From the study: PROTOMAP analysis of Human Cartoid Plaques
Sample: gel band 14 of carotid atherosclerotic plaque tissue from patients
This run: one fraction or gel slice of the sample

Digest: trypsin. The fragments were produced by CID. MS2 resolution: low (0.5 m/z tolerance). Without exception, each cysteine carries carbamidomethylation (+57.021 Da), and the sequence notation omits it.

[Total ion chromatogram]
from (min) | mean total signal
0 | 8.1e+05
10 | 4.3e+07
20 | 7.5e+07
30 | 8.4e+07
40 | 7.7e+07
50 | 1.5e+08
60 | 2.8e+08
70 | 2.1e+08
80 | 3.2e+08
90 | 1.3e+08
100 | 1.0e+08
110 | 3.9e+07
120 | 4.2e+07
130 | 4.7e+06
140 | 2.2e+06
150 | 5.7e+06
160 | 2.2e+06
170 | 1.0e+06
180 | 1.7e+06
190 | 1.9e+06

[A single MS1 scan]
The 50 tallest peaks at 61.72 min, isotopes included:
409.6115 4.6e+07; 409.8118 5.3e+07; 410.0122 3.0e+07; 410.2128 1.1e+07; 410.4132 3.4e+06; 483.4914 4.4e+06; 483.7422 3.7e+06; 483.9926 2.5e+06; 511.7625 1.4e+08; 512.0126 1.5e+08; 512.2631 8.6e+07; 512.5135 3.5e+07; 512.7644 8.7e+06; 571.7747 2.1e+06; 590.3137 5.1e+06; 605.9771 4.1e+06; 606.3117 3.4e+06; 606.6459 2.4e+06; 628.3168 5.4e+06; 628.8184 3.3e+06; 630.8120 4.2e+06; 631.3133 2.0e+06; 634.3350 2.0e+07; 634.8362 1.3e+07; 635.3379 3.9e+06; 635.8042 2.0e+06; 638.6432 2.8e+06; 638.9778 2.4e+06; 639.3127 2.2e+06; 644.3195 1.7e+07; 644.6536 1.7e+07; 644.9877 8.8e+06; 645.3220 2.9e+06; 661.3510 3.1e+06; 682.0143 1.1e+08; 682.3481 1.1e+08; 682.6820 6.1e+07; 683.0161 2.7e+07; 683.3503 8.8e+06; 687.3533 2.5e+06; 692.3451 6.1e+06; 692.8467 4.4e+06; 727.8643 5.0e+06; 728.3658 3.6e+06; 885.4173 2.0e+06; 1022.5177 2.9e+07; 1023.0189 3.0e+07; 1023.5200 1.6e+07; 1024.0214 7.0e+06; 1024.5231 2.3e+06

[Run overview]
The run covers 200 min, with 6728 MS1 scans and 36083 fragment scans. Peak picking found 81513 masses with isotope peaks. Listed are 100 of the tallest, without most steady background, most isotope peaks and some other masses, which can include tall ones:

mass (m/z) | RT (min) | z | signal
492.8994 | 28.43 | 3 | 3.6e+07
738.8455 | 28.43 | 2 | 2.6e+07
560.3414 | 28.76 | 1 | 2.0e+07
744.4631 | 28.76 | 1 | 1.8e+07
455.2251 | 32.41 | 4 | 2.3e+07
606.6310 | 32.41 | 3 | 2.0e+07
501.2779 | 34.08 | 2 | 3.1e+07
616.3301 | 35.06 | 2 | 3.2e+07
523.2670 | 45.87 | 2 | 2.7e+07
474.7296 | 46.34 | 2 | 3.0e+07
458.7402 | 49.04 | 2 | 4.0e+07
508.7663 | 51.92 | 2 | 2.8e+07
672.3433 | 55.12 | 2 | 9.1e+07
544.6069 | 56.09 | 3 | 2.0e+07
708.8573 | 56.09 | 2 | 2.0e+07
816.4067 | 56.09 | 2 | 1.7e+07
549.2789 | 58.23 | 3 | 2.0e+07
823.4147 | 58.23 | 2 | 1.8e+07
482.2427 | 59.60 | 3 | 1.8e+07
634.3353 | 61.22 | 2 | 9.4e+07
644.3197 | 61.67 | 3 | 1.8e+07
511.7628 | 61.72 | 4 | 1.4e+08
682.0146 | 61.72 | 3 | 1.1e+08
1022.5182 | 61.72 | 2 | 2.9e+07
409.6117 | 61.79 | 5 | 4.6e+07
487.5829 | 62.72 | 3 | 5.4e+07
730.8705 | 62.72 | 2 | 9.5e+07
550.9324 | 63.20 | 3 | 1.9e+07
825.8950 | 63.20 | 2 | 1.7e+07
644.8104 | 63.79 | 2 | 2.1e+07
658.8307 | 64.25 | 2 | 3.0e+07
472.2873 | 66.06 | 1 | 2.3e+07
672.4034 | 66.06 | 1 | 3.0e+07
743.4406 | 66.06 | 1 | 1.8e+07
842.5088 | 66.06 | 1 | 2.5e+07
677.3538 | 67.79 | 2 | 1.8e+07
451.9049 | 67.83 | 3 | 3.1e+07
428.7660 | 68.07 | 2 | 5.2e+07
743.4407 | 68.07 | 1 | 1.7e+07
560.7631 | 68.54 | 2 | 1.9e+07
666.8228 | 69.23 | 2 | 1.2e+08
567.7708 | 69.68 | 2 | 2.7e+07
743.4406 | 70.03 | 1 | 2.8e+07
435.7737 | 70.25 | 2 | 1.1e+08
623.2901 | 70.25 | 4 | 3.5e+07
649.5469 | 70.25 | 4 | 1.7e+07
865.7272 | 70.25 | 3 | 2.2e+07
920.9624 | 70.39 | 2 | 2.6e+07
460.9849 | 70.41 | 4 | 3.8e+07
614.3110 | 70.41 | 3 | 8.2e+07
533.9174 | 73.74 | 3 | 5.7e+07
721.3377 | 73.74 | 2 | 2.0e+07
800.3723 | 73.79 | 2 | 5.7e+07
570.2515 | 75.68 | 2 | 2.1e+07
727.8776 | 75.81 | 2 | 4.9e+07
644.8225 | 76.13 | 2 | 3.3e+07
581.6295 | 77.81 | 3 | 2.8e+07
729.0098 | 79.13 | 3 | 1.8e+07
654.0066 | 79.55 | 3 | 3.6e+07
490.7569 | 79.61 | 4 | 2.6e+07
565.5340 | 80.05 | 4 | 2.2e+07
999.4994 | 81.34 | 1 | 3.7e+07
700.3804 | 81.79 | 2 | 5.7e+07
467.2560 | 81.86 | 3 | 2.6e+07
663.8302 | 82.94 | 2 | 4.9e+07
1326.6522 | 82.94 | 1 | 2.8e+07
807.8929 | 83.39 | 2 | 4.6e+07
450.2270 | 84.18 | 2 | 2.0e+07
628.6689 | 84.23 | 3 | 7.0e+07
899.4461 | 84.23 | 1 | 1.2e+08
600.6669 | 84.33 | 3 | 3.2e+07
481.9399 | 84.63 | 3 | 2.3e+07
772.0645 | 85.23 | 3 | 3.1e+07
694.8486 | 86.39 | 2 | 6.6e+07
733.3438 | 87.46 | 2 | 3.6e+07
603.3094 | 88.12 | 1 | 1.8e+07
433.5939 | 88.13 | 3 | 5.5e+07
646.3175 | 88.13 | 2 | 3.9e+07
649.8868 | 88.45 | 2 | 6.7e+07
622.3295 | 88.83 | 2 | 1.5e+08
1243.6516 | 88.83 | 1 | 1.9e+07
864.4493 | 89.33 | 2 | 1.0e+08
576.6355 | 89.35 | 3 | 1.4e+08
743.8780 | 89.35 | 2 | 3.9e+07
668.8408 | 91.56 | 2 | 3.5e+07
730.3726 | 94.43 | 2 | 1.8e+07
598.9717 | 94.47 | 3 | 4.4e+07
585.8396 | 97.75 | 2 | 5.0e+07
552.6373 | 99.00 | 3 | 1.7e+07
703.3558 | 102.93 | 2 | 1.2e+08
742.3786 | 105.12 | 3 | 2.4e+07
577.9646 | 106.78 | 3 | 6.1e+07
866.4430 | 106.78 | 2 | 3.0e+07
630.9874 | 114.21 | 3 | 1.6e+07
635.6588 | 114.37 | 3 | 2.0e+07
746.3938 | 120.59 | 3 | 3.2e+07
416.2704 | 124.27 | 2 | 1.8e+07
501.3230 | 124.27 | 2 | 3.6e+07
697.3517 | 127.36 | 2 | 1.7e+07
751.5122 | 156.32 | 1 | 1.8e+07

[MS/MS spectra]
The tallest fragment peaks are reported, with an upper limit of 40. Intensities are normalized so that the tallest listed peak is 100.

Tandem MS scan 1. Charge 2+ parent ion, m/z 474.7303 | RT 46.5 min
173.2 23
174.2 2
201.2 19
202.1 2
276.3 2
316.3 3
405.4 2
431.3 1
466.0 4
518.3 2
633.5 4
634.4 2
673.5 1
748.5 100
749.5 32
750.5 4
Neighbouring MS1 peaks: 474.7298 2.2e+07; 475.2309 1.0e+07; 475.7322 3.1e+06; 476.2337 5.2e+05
Ranking:
1. SIDDLEEK	very high, 99%
Labelled peaks: a2+ (173.2) | b2+ (201.2) | y2+ (276.3) | b3+ (316.3) | y3+ (405.4) | b4+ (431.3) | precursor-H2O++ (466.0) | y5+ (633.5) | y5+ isotope (634.4) | b6+ (673.5) | y6+ (748.5) | y6+ isotope (749.5)

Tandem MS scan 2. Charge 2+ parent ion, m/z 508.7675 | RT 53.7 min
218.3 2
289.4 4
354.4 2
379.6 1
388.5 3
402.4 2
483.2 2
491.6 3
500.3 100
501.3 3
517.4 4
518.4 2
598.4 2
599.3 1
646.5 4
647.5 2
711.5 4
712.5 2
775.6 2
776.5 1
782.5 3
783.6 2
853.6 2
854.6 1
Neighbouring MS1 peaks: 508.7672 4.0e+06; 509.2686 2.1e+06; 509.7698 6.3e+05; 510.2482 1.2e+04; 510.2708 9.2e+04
Ranking:
1. QLEEDIAAK	very high, 99%
Labelled peaks: y2+ (218.3) | y3+ (289.4) | b3-NH3+ (354.4) | y7++ (388.5) | y4+ (402.4) | y5+ (517.4) | y5+ isotope (518.4) | b5-NH3+ (598.4) | b5-NH3+ isotope (599.3) | y6+ (646.5) | b6-NH3+ (711.5) | b6-NH3+ isotope (712.5) | y7+ (775.6) | y7+ isotope (776.5) | b7-NH3+ (782.5) | b7-NH3+ isotope (783.6) | b8-NH3+ (853.6) | b8-NH3+ isotope (854.6)

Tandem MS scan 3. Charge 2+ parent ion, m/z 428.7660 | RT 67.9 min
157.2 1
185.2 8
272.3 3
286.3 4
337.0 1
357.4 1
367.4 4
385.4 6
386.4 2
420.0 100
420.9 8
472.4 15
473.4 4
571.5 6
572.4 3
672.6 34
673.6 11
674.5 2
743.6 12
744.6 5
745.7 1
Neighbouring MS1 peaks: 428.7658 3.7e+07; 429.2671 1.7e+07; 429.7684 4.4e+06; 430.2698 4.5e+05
Ranking:
1. VTIASLPR	moderate, 65%
Labelled peaks: y1-H2O+ (157.2) | y2+ (272.3) | a3+ (286.3) | precursor-H2O++ (420.0) | y4+ or b5+ (472.4)

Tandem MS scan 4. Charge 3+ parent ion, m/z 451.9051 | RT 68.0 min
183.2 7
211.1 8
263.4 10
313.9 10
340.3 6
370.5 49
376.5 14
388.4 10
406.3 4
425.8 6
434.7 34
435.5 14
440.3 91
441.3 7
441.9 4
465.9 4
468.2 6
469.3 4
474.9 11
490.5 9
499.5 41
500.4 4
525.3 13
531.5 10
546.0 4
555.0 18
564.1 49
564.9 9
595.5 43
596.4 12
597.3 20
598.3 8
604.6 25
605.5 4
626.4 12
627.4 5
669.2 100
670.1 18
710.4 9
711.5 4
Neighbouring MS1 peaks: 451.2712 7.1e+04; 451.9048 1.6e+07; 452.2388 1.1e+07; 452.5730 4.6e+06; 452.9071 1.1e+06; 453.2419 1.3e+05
Ranking:
1. QVEEELTHLQK	very high, 99%
Labelled peaks: b2-NH3+ (211.1) | y4++ (263.4) | y5++ (313.9) | b3-NH3+ (340.3) | y6++ (370.5) | y9+++ (376.5) | y3+ (388.4) | b7-H2O++ (406.3) | y7-H2O++ (425.8) | y7++ (434.7) | b4-H2O+ (468.2) | b8-H2O++ (474.9) | y8-H2O++ (490.5) | y8++ (499.5) | y4+ (525.3) | b9-H2O++ (531.5) | y9-H2O++ (555.0) | y9++ (564.1) | b10-H2O++ (595.5) | b5-H2O+ (597.3) | b10++ or y10-H2O++ (604.6) | y5+ (626.4) | y5+ isotope (627.4) | b6-H2O+ (710.4) | b6-H2O+ isotope (711.5)

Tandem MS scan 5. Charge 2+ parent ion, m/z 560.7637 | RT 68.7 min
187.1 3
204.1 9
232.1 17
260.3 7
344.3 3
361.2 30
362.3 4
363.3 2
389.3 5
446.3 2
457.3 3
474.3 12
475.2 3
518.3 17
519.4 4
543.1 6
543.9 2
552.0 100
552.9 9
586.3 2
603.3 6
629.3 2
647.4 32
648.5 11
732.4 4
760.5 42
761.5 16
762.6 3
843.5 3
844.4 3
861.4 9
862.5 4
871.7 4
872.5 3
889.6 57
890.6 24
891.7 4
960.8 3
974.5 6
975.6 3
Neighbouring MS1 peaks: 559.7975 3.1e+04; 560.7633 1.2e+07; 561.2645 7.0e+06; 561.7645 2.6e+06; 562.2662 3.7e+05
Ranking:
1. CAELEEELK	very high, 99%
Labelled peaks: a2+ (204.1) | b2+ (232.1) | y2+ (260.3) | b3+ (361.2) | b3+ isotope (362.3) | y3+ (389.3) | a4+ (446.3) | b4-NH3+ (457.3) | b4+ (474.3) | b4+ isotope (475.2) | y4+ (518.3) | y4+ isotope (519.4) | precursor-H2O++ (552.0) | b5-NH3+ (586.3) | b5+ (603.3) | y5+ (647.4) | y5+ isotope (648.5) | b6+ (732.4) | y6+ (760.5) | y6+ isotope (761.5) | b7-H2O+ (843.5) | b7+ (861.4) | b7+ isotope (862.5) | y7-H2O+ (871.7) | y7+ (889.6) | y7+ isotope (890.6) | b8+ (974.5) | b8+ isotope (975.6)

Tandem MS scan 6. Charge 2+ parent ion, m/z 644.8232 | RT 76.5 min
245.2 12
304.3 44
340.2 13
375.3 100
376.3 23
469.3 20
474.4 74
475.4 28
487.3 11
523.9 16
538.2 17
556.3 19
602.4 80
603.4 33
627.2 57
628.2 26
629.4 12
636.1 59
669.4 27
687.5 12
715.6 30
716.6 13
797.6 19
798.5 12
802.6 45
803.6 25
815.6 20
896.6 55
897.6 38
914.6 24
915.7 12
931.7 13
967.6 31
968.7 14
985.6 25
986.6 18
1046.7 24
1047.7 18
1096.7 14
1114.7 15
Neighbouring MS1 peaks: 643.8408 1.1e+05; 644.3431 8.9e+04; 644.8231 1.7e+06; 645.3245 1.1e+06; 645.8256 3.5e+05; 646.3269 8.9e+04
Ranking:
1. ELDESLQVAER	very high, 99%
Labelled peaks: y2+ (304.3) | b3-H2O+ (340.2) | y3+ (375.3) | y3+ isotope (376.3) | b4-H2O+ (469.3) | y4+ (474.4) | y4+ isotope (475.4) | b4+ (487.3) | y9++ (523.9) | b5-H2O+ (556.3) | y5+ (602.4) | y5+ isotope (603.4) | precursor-H2O++ (636.1) | b6-H2O+ (669.4) | b6+ (687.5) | y6+ (715.6) | y6+ isotope (716.6) | b7-H2O+ (797.6) | y7+ (802.6) | y7+ isotope (803.6) | b7+ (815.6) | b8-H2O+ (896.6) | b8-H2O+ isotope (897.6) | b8+ (914.6) | b8+ isotope (915.7) | y8+ (931.7) | b9-H2O+ (967.6) | b9-H2O+ isotope (968.7) | b9+ (985.6) | b9+ isotope (986.6) | y9+ (1046.7) | y9+ isotope (1047.7) | b10-H2O+ (1096.7) | b10+ (1114.7)

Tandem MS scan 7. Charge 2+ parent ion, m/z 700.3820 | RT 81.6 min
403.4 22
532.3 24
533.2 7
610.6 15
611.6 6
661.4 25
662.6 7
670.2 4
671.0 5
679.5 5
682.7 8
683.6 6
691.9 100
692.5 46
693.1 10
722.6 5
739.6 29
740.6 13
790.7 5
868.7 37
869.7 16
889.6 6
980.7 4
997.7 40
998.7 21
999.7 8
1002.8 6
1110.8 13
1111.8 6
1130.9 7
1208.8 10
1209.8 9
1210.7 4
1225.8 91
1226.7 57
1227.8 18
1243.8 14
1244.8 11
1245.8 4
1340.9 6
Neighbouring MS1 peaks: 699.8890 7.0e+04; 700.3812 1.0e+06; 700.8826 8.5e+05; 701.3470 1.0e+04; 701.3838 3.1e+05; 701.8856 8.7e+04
Ranking:
1. RIQLVEEELDR	very high, 99%
Labelled peaks: y3+ (403.4) | y4+ (532.3) | y4+ isotope (533.2) | b5+ (610.6) | b5+ isotope (611.6) | y5+ (661.4) | y5+ isotope (662.6) | b6-NH3+ (722.6) | b6+ (739.6) | b6+ isotope (740.6) | y6+ (790.7) | b7+ (868.7) | b7+ isotope (869.7) | y7+ (889.6) | b8-NH3+ (980.7) | b8+ (997.7) | b8+ isotope (998.7) | y8+ (1002.8) | b9+ (1110.8) | b9+ isotope (1111.8) | y9+ (1130.9) | b10-NH3+ (1208.8) | b10-NH3+ isotope (1209.8) | b10+ (1225.8) | b10+ isotope (1226.7) | y10+ (1243.8) | y10+ isotope (1244.8)

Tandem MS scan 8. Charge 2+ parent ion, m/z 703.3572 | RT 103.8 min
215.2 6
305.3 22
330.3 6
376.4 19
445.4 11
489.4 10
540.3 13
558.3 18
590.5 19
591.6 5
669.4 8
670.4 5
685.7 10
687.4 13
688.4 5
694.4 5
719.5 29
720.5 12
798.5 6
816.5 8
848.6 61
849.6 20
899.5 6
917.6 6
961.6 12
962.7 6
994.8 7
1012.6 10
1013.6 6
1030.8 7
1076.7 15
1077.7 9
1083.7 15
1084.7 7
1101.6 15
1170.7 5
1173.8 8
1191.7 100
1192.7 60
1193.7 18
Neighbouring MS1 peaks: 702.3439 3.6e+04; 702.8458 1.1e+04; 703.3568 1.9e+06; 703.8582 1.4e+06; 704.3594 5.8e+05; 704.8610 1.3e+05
Ranking:
1. TIDDLEETLASAK	very high, 99%
Labelled peaks: b2+ (215.2) | y3+ (305.3) | b3+ (330.3) | y4+ (376.4) | b4+ (445.4) | y5+ (489.4) | b5-H2O+ (540.3) | b5+ (558.3) | y6+ (590.5) | y6+ isotope (591.6) | b6-H2O+ (669.4) | b6+ (687.4) | b6+ isotope (688.4) | y7+ (719.5) | y7+ isotope (720.5) | b7-H2O+ (798.5) | b7+ (816.5) | y8+ (848.6) | y8+ isotope (849.6) | b8-H2O+ (899.5) | b8+ (917.6) | y9+ (961.6) | y9+ isotope (962.7) | b9-H2O+ (1012.6) | b9-H2O+ isotope (1013.6) | b9+ (1030.8) | y10+ (1076.7) | y10+ isotope (1077.7) | b10-H2O+ (1083.7) | b10+ (1101.6) | b11-H2O+ (1170.7) | y11-H2O+ (1173.8) | y11+ (1191.7) | y11+ isotope (1192.7)

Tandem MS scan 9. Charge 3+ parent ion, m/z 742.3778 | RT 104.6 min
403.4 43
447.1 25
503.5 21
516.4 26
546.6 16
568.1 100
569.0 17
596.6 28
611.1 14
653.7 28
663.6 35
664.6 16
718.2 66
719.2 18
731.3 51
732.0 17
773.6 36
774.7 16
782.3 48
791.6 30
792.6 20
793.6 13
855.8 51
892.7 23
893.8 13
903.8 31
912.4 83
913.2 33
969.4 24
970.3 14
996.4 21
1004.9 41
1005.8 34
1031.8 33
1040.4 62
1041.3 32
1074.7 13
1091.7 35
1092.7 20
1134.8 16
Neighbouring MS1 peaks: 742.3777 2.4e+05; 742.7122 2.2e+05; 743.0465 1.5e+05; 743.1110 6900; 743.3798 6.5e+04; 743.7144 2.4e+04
Ranking:
1. LGEHNIEVLEGNEQFINAAK	very high, 99%
Labelled peaks: y4+ (403.4) | b8++ (447.1) | b9++ (503.5) | y5+ (516.4) | y10++ (546.6) | b10++ (568.1) | b11++ (596.6) | y11++ (611.1) | b12++ (653.7) | y6+ (663.6) | b13++ (718.2) | y7-H2O+ (773.6) | y7-H2O+ isotope (774.7) | b14++ (782.3) | y7+ (791.6) | b15++ (855.8) | b8+ (892.7) | b8+ isotope (893.8) | b16++ (912.4) | b17++ (969.4) | b18++ (1004.9) | b19++ (1040.4) | y10-NH3+ (1074.7) | y10+ (1091.7) | y10+ isotope (1092.7) | b10+ (1134.8)

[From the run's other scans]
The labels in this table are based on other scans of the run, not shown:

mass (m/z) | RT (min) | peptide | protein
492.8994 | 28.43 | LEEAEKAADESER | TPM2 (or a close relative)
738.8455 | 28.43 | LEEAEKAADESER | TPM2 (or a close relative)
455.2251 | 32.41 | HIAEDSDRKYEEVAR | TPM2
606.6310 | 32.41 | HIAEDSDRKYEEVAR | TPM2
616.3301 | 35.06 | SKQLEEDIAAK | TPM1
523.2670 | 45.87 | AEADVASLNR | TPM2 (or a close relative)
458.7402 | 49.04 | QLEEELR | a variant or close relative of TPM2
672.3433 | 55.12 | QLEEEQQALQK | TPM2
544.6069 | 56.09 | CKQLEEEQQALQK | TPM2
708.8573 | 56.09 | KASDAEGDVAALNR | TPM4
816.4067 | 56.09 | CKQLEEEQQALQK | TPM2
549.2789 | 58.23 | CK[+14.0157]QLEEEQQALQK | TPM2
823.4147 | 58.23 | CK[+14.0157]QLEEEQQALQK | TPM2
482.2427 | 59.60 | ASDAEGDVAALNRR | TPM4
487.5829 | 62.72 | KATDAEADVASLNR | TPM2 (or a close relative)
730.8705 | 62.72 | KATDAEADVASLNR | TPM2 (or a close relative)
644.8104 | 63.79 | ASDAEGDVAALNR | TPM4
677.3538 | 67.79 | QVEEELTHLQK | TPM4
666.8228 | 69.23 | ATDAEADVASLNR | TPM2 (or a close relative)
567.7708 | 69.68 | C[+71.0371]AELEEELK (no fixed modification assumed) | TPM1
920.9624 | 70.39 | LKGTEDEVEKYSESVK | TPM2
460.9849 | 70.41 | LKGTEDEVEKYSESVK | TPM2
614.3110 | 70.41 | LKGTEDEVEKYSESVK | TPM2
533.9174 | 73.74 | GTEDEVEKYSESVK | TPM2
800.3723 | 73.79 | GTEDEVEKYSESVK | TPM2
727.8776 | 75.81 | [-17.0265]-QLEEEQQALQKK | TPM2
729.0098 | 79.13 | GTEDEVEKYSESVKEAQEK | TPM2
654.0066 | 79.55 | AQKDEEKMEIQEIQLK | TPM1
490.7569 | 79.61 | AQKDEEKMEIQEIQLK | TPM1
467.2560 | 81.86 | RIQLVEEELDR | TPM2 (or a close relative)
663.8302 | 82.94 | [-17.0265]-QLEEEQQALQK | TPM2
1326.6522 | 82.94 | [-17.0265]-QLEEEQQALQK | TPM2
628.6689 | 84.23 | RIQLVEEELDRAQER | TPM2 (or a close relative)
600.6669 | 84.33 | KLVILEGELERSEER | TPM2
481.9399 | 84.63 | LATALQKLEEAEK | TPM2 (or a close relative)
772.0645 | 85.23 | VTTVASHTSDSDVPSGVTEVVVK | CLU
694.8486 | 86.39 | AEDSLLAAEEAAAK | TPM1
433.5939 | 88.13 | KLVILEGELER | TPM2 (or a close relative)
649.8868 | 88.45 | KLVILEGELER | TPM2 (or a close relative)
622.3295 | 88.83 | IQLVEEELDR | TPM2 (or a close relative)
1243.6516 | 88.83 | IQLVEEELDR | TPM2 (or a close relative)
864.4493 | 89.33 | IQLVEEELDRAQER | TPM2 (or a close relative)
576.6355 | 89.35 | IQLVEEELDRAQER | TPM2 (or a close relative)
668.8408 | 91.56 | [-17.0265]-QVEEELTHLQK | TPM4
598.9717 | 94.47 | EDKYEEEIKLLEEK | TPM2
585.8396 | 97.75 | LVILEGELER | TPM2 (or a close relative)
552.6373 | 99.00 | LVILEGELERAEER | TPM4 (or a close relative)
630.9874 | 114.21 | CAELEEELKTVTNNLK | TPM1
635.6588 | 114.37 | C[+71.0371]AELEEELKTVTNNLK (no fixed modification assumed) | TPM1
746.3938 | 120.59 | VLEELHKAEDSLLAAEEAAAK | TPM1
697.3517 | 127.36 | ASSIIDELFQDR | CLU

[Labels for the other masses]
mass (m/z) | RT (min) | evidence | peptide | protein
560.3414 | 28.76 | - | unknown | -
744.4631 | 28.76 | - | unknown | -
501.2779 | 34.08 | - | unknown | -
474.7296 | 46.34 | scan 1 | SIDDLEEK | TPM1 (or a close relative)
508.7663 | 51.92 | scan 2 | QLEEDIAAK | TPM1
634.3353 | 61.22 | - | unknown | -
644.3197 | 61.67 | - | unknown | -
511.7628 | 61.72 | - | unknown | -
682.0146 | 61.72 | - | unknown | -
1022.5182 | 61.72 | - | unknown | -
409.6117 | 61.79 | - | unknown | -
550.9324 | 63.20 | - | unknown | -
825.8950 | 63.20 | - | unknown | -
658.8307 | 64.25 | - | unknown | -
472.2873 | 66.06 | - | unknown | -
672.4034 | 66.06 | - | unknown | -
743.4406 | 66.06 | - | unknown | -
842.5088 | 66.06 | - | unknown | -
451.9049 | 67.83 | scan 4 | QVEEELTHLQK | TPM4
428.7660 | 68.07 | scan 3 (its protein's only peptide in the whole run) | VTIASLPR (uncertain) | IRAG2, if the peptide is right (rests on one peptide)
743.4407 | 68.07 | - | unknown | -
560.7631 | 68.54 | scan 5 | CAELEEELK | TPM1
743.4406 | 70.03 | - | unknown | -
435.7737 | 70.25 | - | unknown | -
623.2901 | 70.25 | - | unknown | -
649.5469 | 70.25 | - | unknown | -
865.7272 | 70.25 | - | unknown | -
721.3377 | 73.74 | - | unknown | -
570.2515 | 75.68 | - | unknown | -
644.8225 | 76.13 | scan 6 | ELDESLQVAER | CLU
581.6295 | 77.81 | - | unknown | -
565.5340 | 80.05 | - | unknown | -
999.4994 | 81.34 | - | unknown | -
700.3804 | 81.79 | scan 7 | RIQLVEEELDR | TPM2 (or a close relative)
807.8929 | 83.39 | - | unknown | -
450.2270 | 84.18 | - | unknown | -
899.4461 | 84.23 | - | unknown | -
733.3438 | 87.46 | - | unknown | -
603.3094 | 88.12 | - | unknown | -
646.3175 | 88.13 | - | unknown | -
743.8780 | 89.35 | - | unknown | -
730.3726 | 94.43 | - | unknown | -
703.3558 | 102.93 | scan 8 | TIDDLEETLASAK | TPM2 (or a close relative)
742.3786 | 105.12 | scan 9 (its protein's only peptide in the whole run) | LGEHNIEVLEGNEQFINAAK | PRSS1 (or a close relative) (rests on one peptide)
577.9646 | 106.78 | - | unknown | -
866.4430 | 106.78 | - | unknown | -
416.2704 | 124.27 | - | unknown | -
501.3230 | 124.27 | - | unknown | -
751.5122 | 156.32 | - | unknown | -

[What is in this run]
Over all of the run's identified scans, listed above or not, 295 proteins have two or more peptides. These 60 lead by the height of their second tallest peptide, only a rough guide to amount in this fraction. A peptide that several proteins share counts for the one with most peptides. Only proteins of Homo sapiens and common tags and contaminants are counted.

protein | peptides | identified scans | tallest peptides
Tropomyosin beta chain (TPM2, P07951) | 73 | 1844 | 1.5e+08 1.4e+08 1.2e+08
Trypsin (P00761, Sus scrofa), a common contaminant | 12 | 121 | 8.8e+07 4.4e+07 1.6e+07
Tropomyosin alpha-1 chain (TPM1, P09493) | 37 | 515 | 4.5e+07 4.2e+07 3.6e+07
Isoform 6 of Tropomyosin alpha-1 chain (TPM1, P09493-6) | 15 | 323 | 6.6e+07 3.2e+07 3.2e+07
Clusterin (CLU, P10909) | 34 | 227 | 3.3e+07 3.1e+07 2.3e+07
Isoform 2 of Tropomyosin alpha-4 chain (TPM4, P67936-2) | 41 | 430 | 3.5e+07 2.1e+07 2.0e+07
Mimecan (OGN, P20774) | 17 | 53 | 1.3e+07 1.3e+07 1.1e+07
Isoform 2 of Tropomyosin beta chain (TPM2, P07951-2) (or a close relative) | 19 | 275 | 1.2e+08 7.2e+06 1.3e+06
Annexin A1 (ANXA1, P04083) | 27 | 126 | 8.3e+06 7.2e+06 6.1e+06
Caveolae-associated protein 3 (CAVIN3, Q969G5) | 11 | 59 | 1.0e+07 7.0e+06 3.5e+06
Haptoglobin (HP, P00738) | 23 | 74 | 6.4e+06 5.5e+06 5.2e+06
Biglycan (BGN, P21810) | 16 | 92 | 8.5e+06 5.0e+06 4.2e+06
Keratin, type II cytoskeletal 1 (KRT1, P04264), a common contaminant | 39 | 202 | 7.2e+06 3.7e+06 3.4e+06
Glyceraldehyde-3-phosphate dehydrogenase (GAPDH, P04406) | 11 | 54 | 3.5e+06 3.4e+06 2.5e+06
Actin, cytoplasmic 1 (ACTB, P60709) | 13 | 47 | 3.8e+06 2.6e+06 1.6e+06
Immunoglobulin gamma-1 heavy chain (P0DOX5) (or a close relative) | 11 | 34 | 3.5e+06 2.5e+06 2.1e+06
Lumican (LUM, P51884) | 5 | 18 | 3.5e+06 2.5e+06 3.3e+05
Calponin-3 (CNN3, Q15417) | 13 | 55 | 6.4e+06 2.4e+06 1.6e+06
Isoform 3 of Tropomyosin alpha-1 chain (TPM1, P09493-3) (or a close relative) | 9 | 92 | 3.0e+07 2.2e+06 1.6e+06
Actin, aortic smooth muscle (ACTA2, P62736) (or a close relative) | 6 | 20 | 4.9e+06 2.2e+06 2.0e+06
Complement factor H-related protein 1 (CFHR1, Q03591) | 12 | 58 | 2.1e+06 2.0e+06 1.9e+06
Acid ceramidase (ASAH1, Q13510) | 5 | 9 | 2.4e+06 1.9e+06 1.1e+06
Keratin, type I cytoskeletal 10 (KRT10, P13645), a common contaminant | 32 | 113 | 1.9e+06 1.8e+06 1.7e+06
Vitronectin (VTN, P04004) | 6 | 19 | 1.8e+06 1.8e+06 1.2e+05
Complement factor I (CFI, P05156) | 5 | 12 | 2.3e+06 1.8e+06 1.4e+06
Albumin (ALB, P02768) | 32 | 164 | 2.5e+06 1.7e+06 1.5e+06
Annexin A2 (ANXA2, P07355) | 18 | 53 | 1.4e+06 1.3e+06 1.1e+06
Caldesmon (CALD1, Q05682) | 19 | 47 | 1.9e+06 1.3e+06 6.8e+05
EGF-containing fibulin-like extracellular matrix protein 1 (EFEMP1, Q12805) | 13 | 46 | 1.4e+06 1.2e+06 1.1e+06
Collagen alpha-3(VI) chain (COL6A3, P12111) | 31 | 63 | 1.3e+06 1.1e+06 1.1e+06
Hepatoma-derived growth factor (HDGF, P51858) | 13 | 46 | 1.2e+06 1.1e+06 9.4e+05
Heterogeneous nuclear ribonucleoprotein A3 (HNRNPA3, P51991) | 9 | 18 | 2.0e+06 1.1e+06 4.6e+05
Transaldolase (TALDO1, P37837) | 6 | 10 | 1.2e+06 1.0e+06 8.5e+05
Keratin, type I cytoskeletal 9 (KRT9, P35527), a common contaminant | 16 | 32 | 9.4e+05 9.0e+05 7.5e+05
Prolargin (PRELP, P51888) | 11 | 29 | 1.6e+06 8.2e+05 8.1e+05
Keratin, type II cytoskeletal 2 epidermal (KRT2, P35908), a common contaminant | 22 | 63 | 1.0e+06 8.0e+05 6.8e+05
Myosin light polypeptide 6 (MYL6, P60660) | 4 | 13 | 1.4e+06 7.7e+05 5.3e+05
Fructose-bisphosphate aldolase A (ALDOA, P04075) | 12 | 31 | 1.2e+06 7.3e+05 4.1e+05
Protein AMBP (AMBP, P02760) | 3 | 11 | 1.7e+06 7.2e+05 5.8e+04
Secreted frizzled-related protein 3 (FRZB, Q92765) | 3 | 6 | 1.0e+06 7.2e+05 4.8e+05
Elongation factor 1-delta (EEF1D, P29692) | 5 | 11 | 8.5e+05 7.0e+05 5.7e+05
Heterogeneous nuclear ribonucleoproteins A2/B1 (HNRNPA2B1, P22626) | 9 | 16 | 7.3e+05 6.8e+05 2.9e+05
Fibronectin (FN1, P02751) | 17 | 40 | 1.3e+06 6.7e+05 4.1e+05
Fibrinogen alpha chain (FGA, P02671) | 14 | 40 | 8.1e+05 6.3e+05 5.0e+05
Apolipoprotein E (APOE, P02649) | 12 | 28 | 9.3e+05 5.9e+05 4.5e+05
Apolipoprotein A-IV (APOA4, P06727) | 20 | 34 | 5.6e+05 5.6e+05 4.8e+05
HLA class II histocompatibility antigen, DR alpha chain (HLA-DRA, P01903) | 3 | 15 | 9.0e+05 5.6e+05 5.3e+05
Fibrinogen beta chain (FGB, P02675) | 11 | 30 | 7.5e+05 5.5e+05 4.6e+05
Heterogeneous nuclear ribonucleoprotein R (HNRNPR, O43390) | 10 | 20 | 6.8e+05 5.4e+05 2.5e+05
Heterogeneous nuclear ribonucleoprotein K (HNRNPK, P61978) | 4 | 8 | 5.4e+05 5.4e+05 2.2e+05
LIM and SH3 domain protein 1 (LASP1, Q14847) | 8 | 25 | 2.5e+06 5.0e+05 4.8e+05
Zyxin (ZYX, Q15942) | 8 | 15 | 1.1e+06 5.0e+05 3.4e+05
Periostin (POSTN, Q15063) | 21 | 38 | 8.1e+05 4.5e+05 4.4e+05
Haptoglobin-related protein (HPR, P00739) | 4 | 13 | 5.6e+05 4.2e+05 2.6e+05
Eukaryotic translation initiation factor 2 subunit 1 (EIF2S1, P05198) | 9 | 21 | 1.4e+06 4.1e+05 2.8e+05
Nucleophosmin (NPM1, P06748) | 6 | 11 | 7.5e+05 4.1e+05 3.7e+05
Alpha-1-antitrypsin (SERPINA1, P01009) | 7 | 15 | 4.1e+05 3.9e+05 2.6e+05
Apolipoprotein A-I (APOA1, P02647) | 10 | 29 | 6.0e+05 3.8e+05 3.7e+05
Glucosidase 2 subunit beta (PRKCSH, P14314) | 4 | 7 | 7.3e+05 3.8e+05 2.1e+05
Latent-transforming growth factor beta-binding protein 2 (LTBP2, Q14767) | 6 | 16 | 4.6e+05 3.7e+05 2.5e+05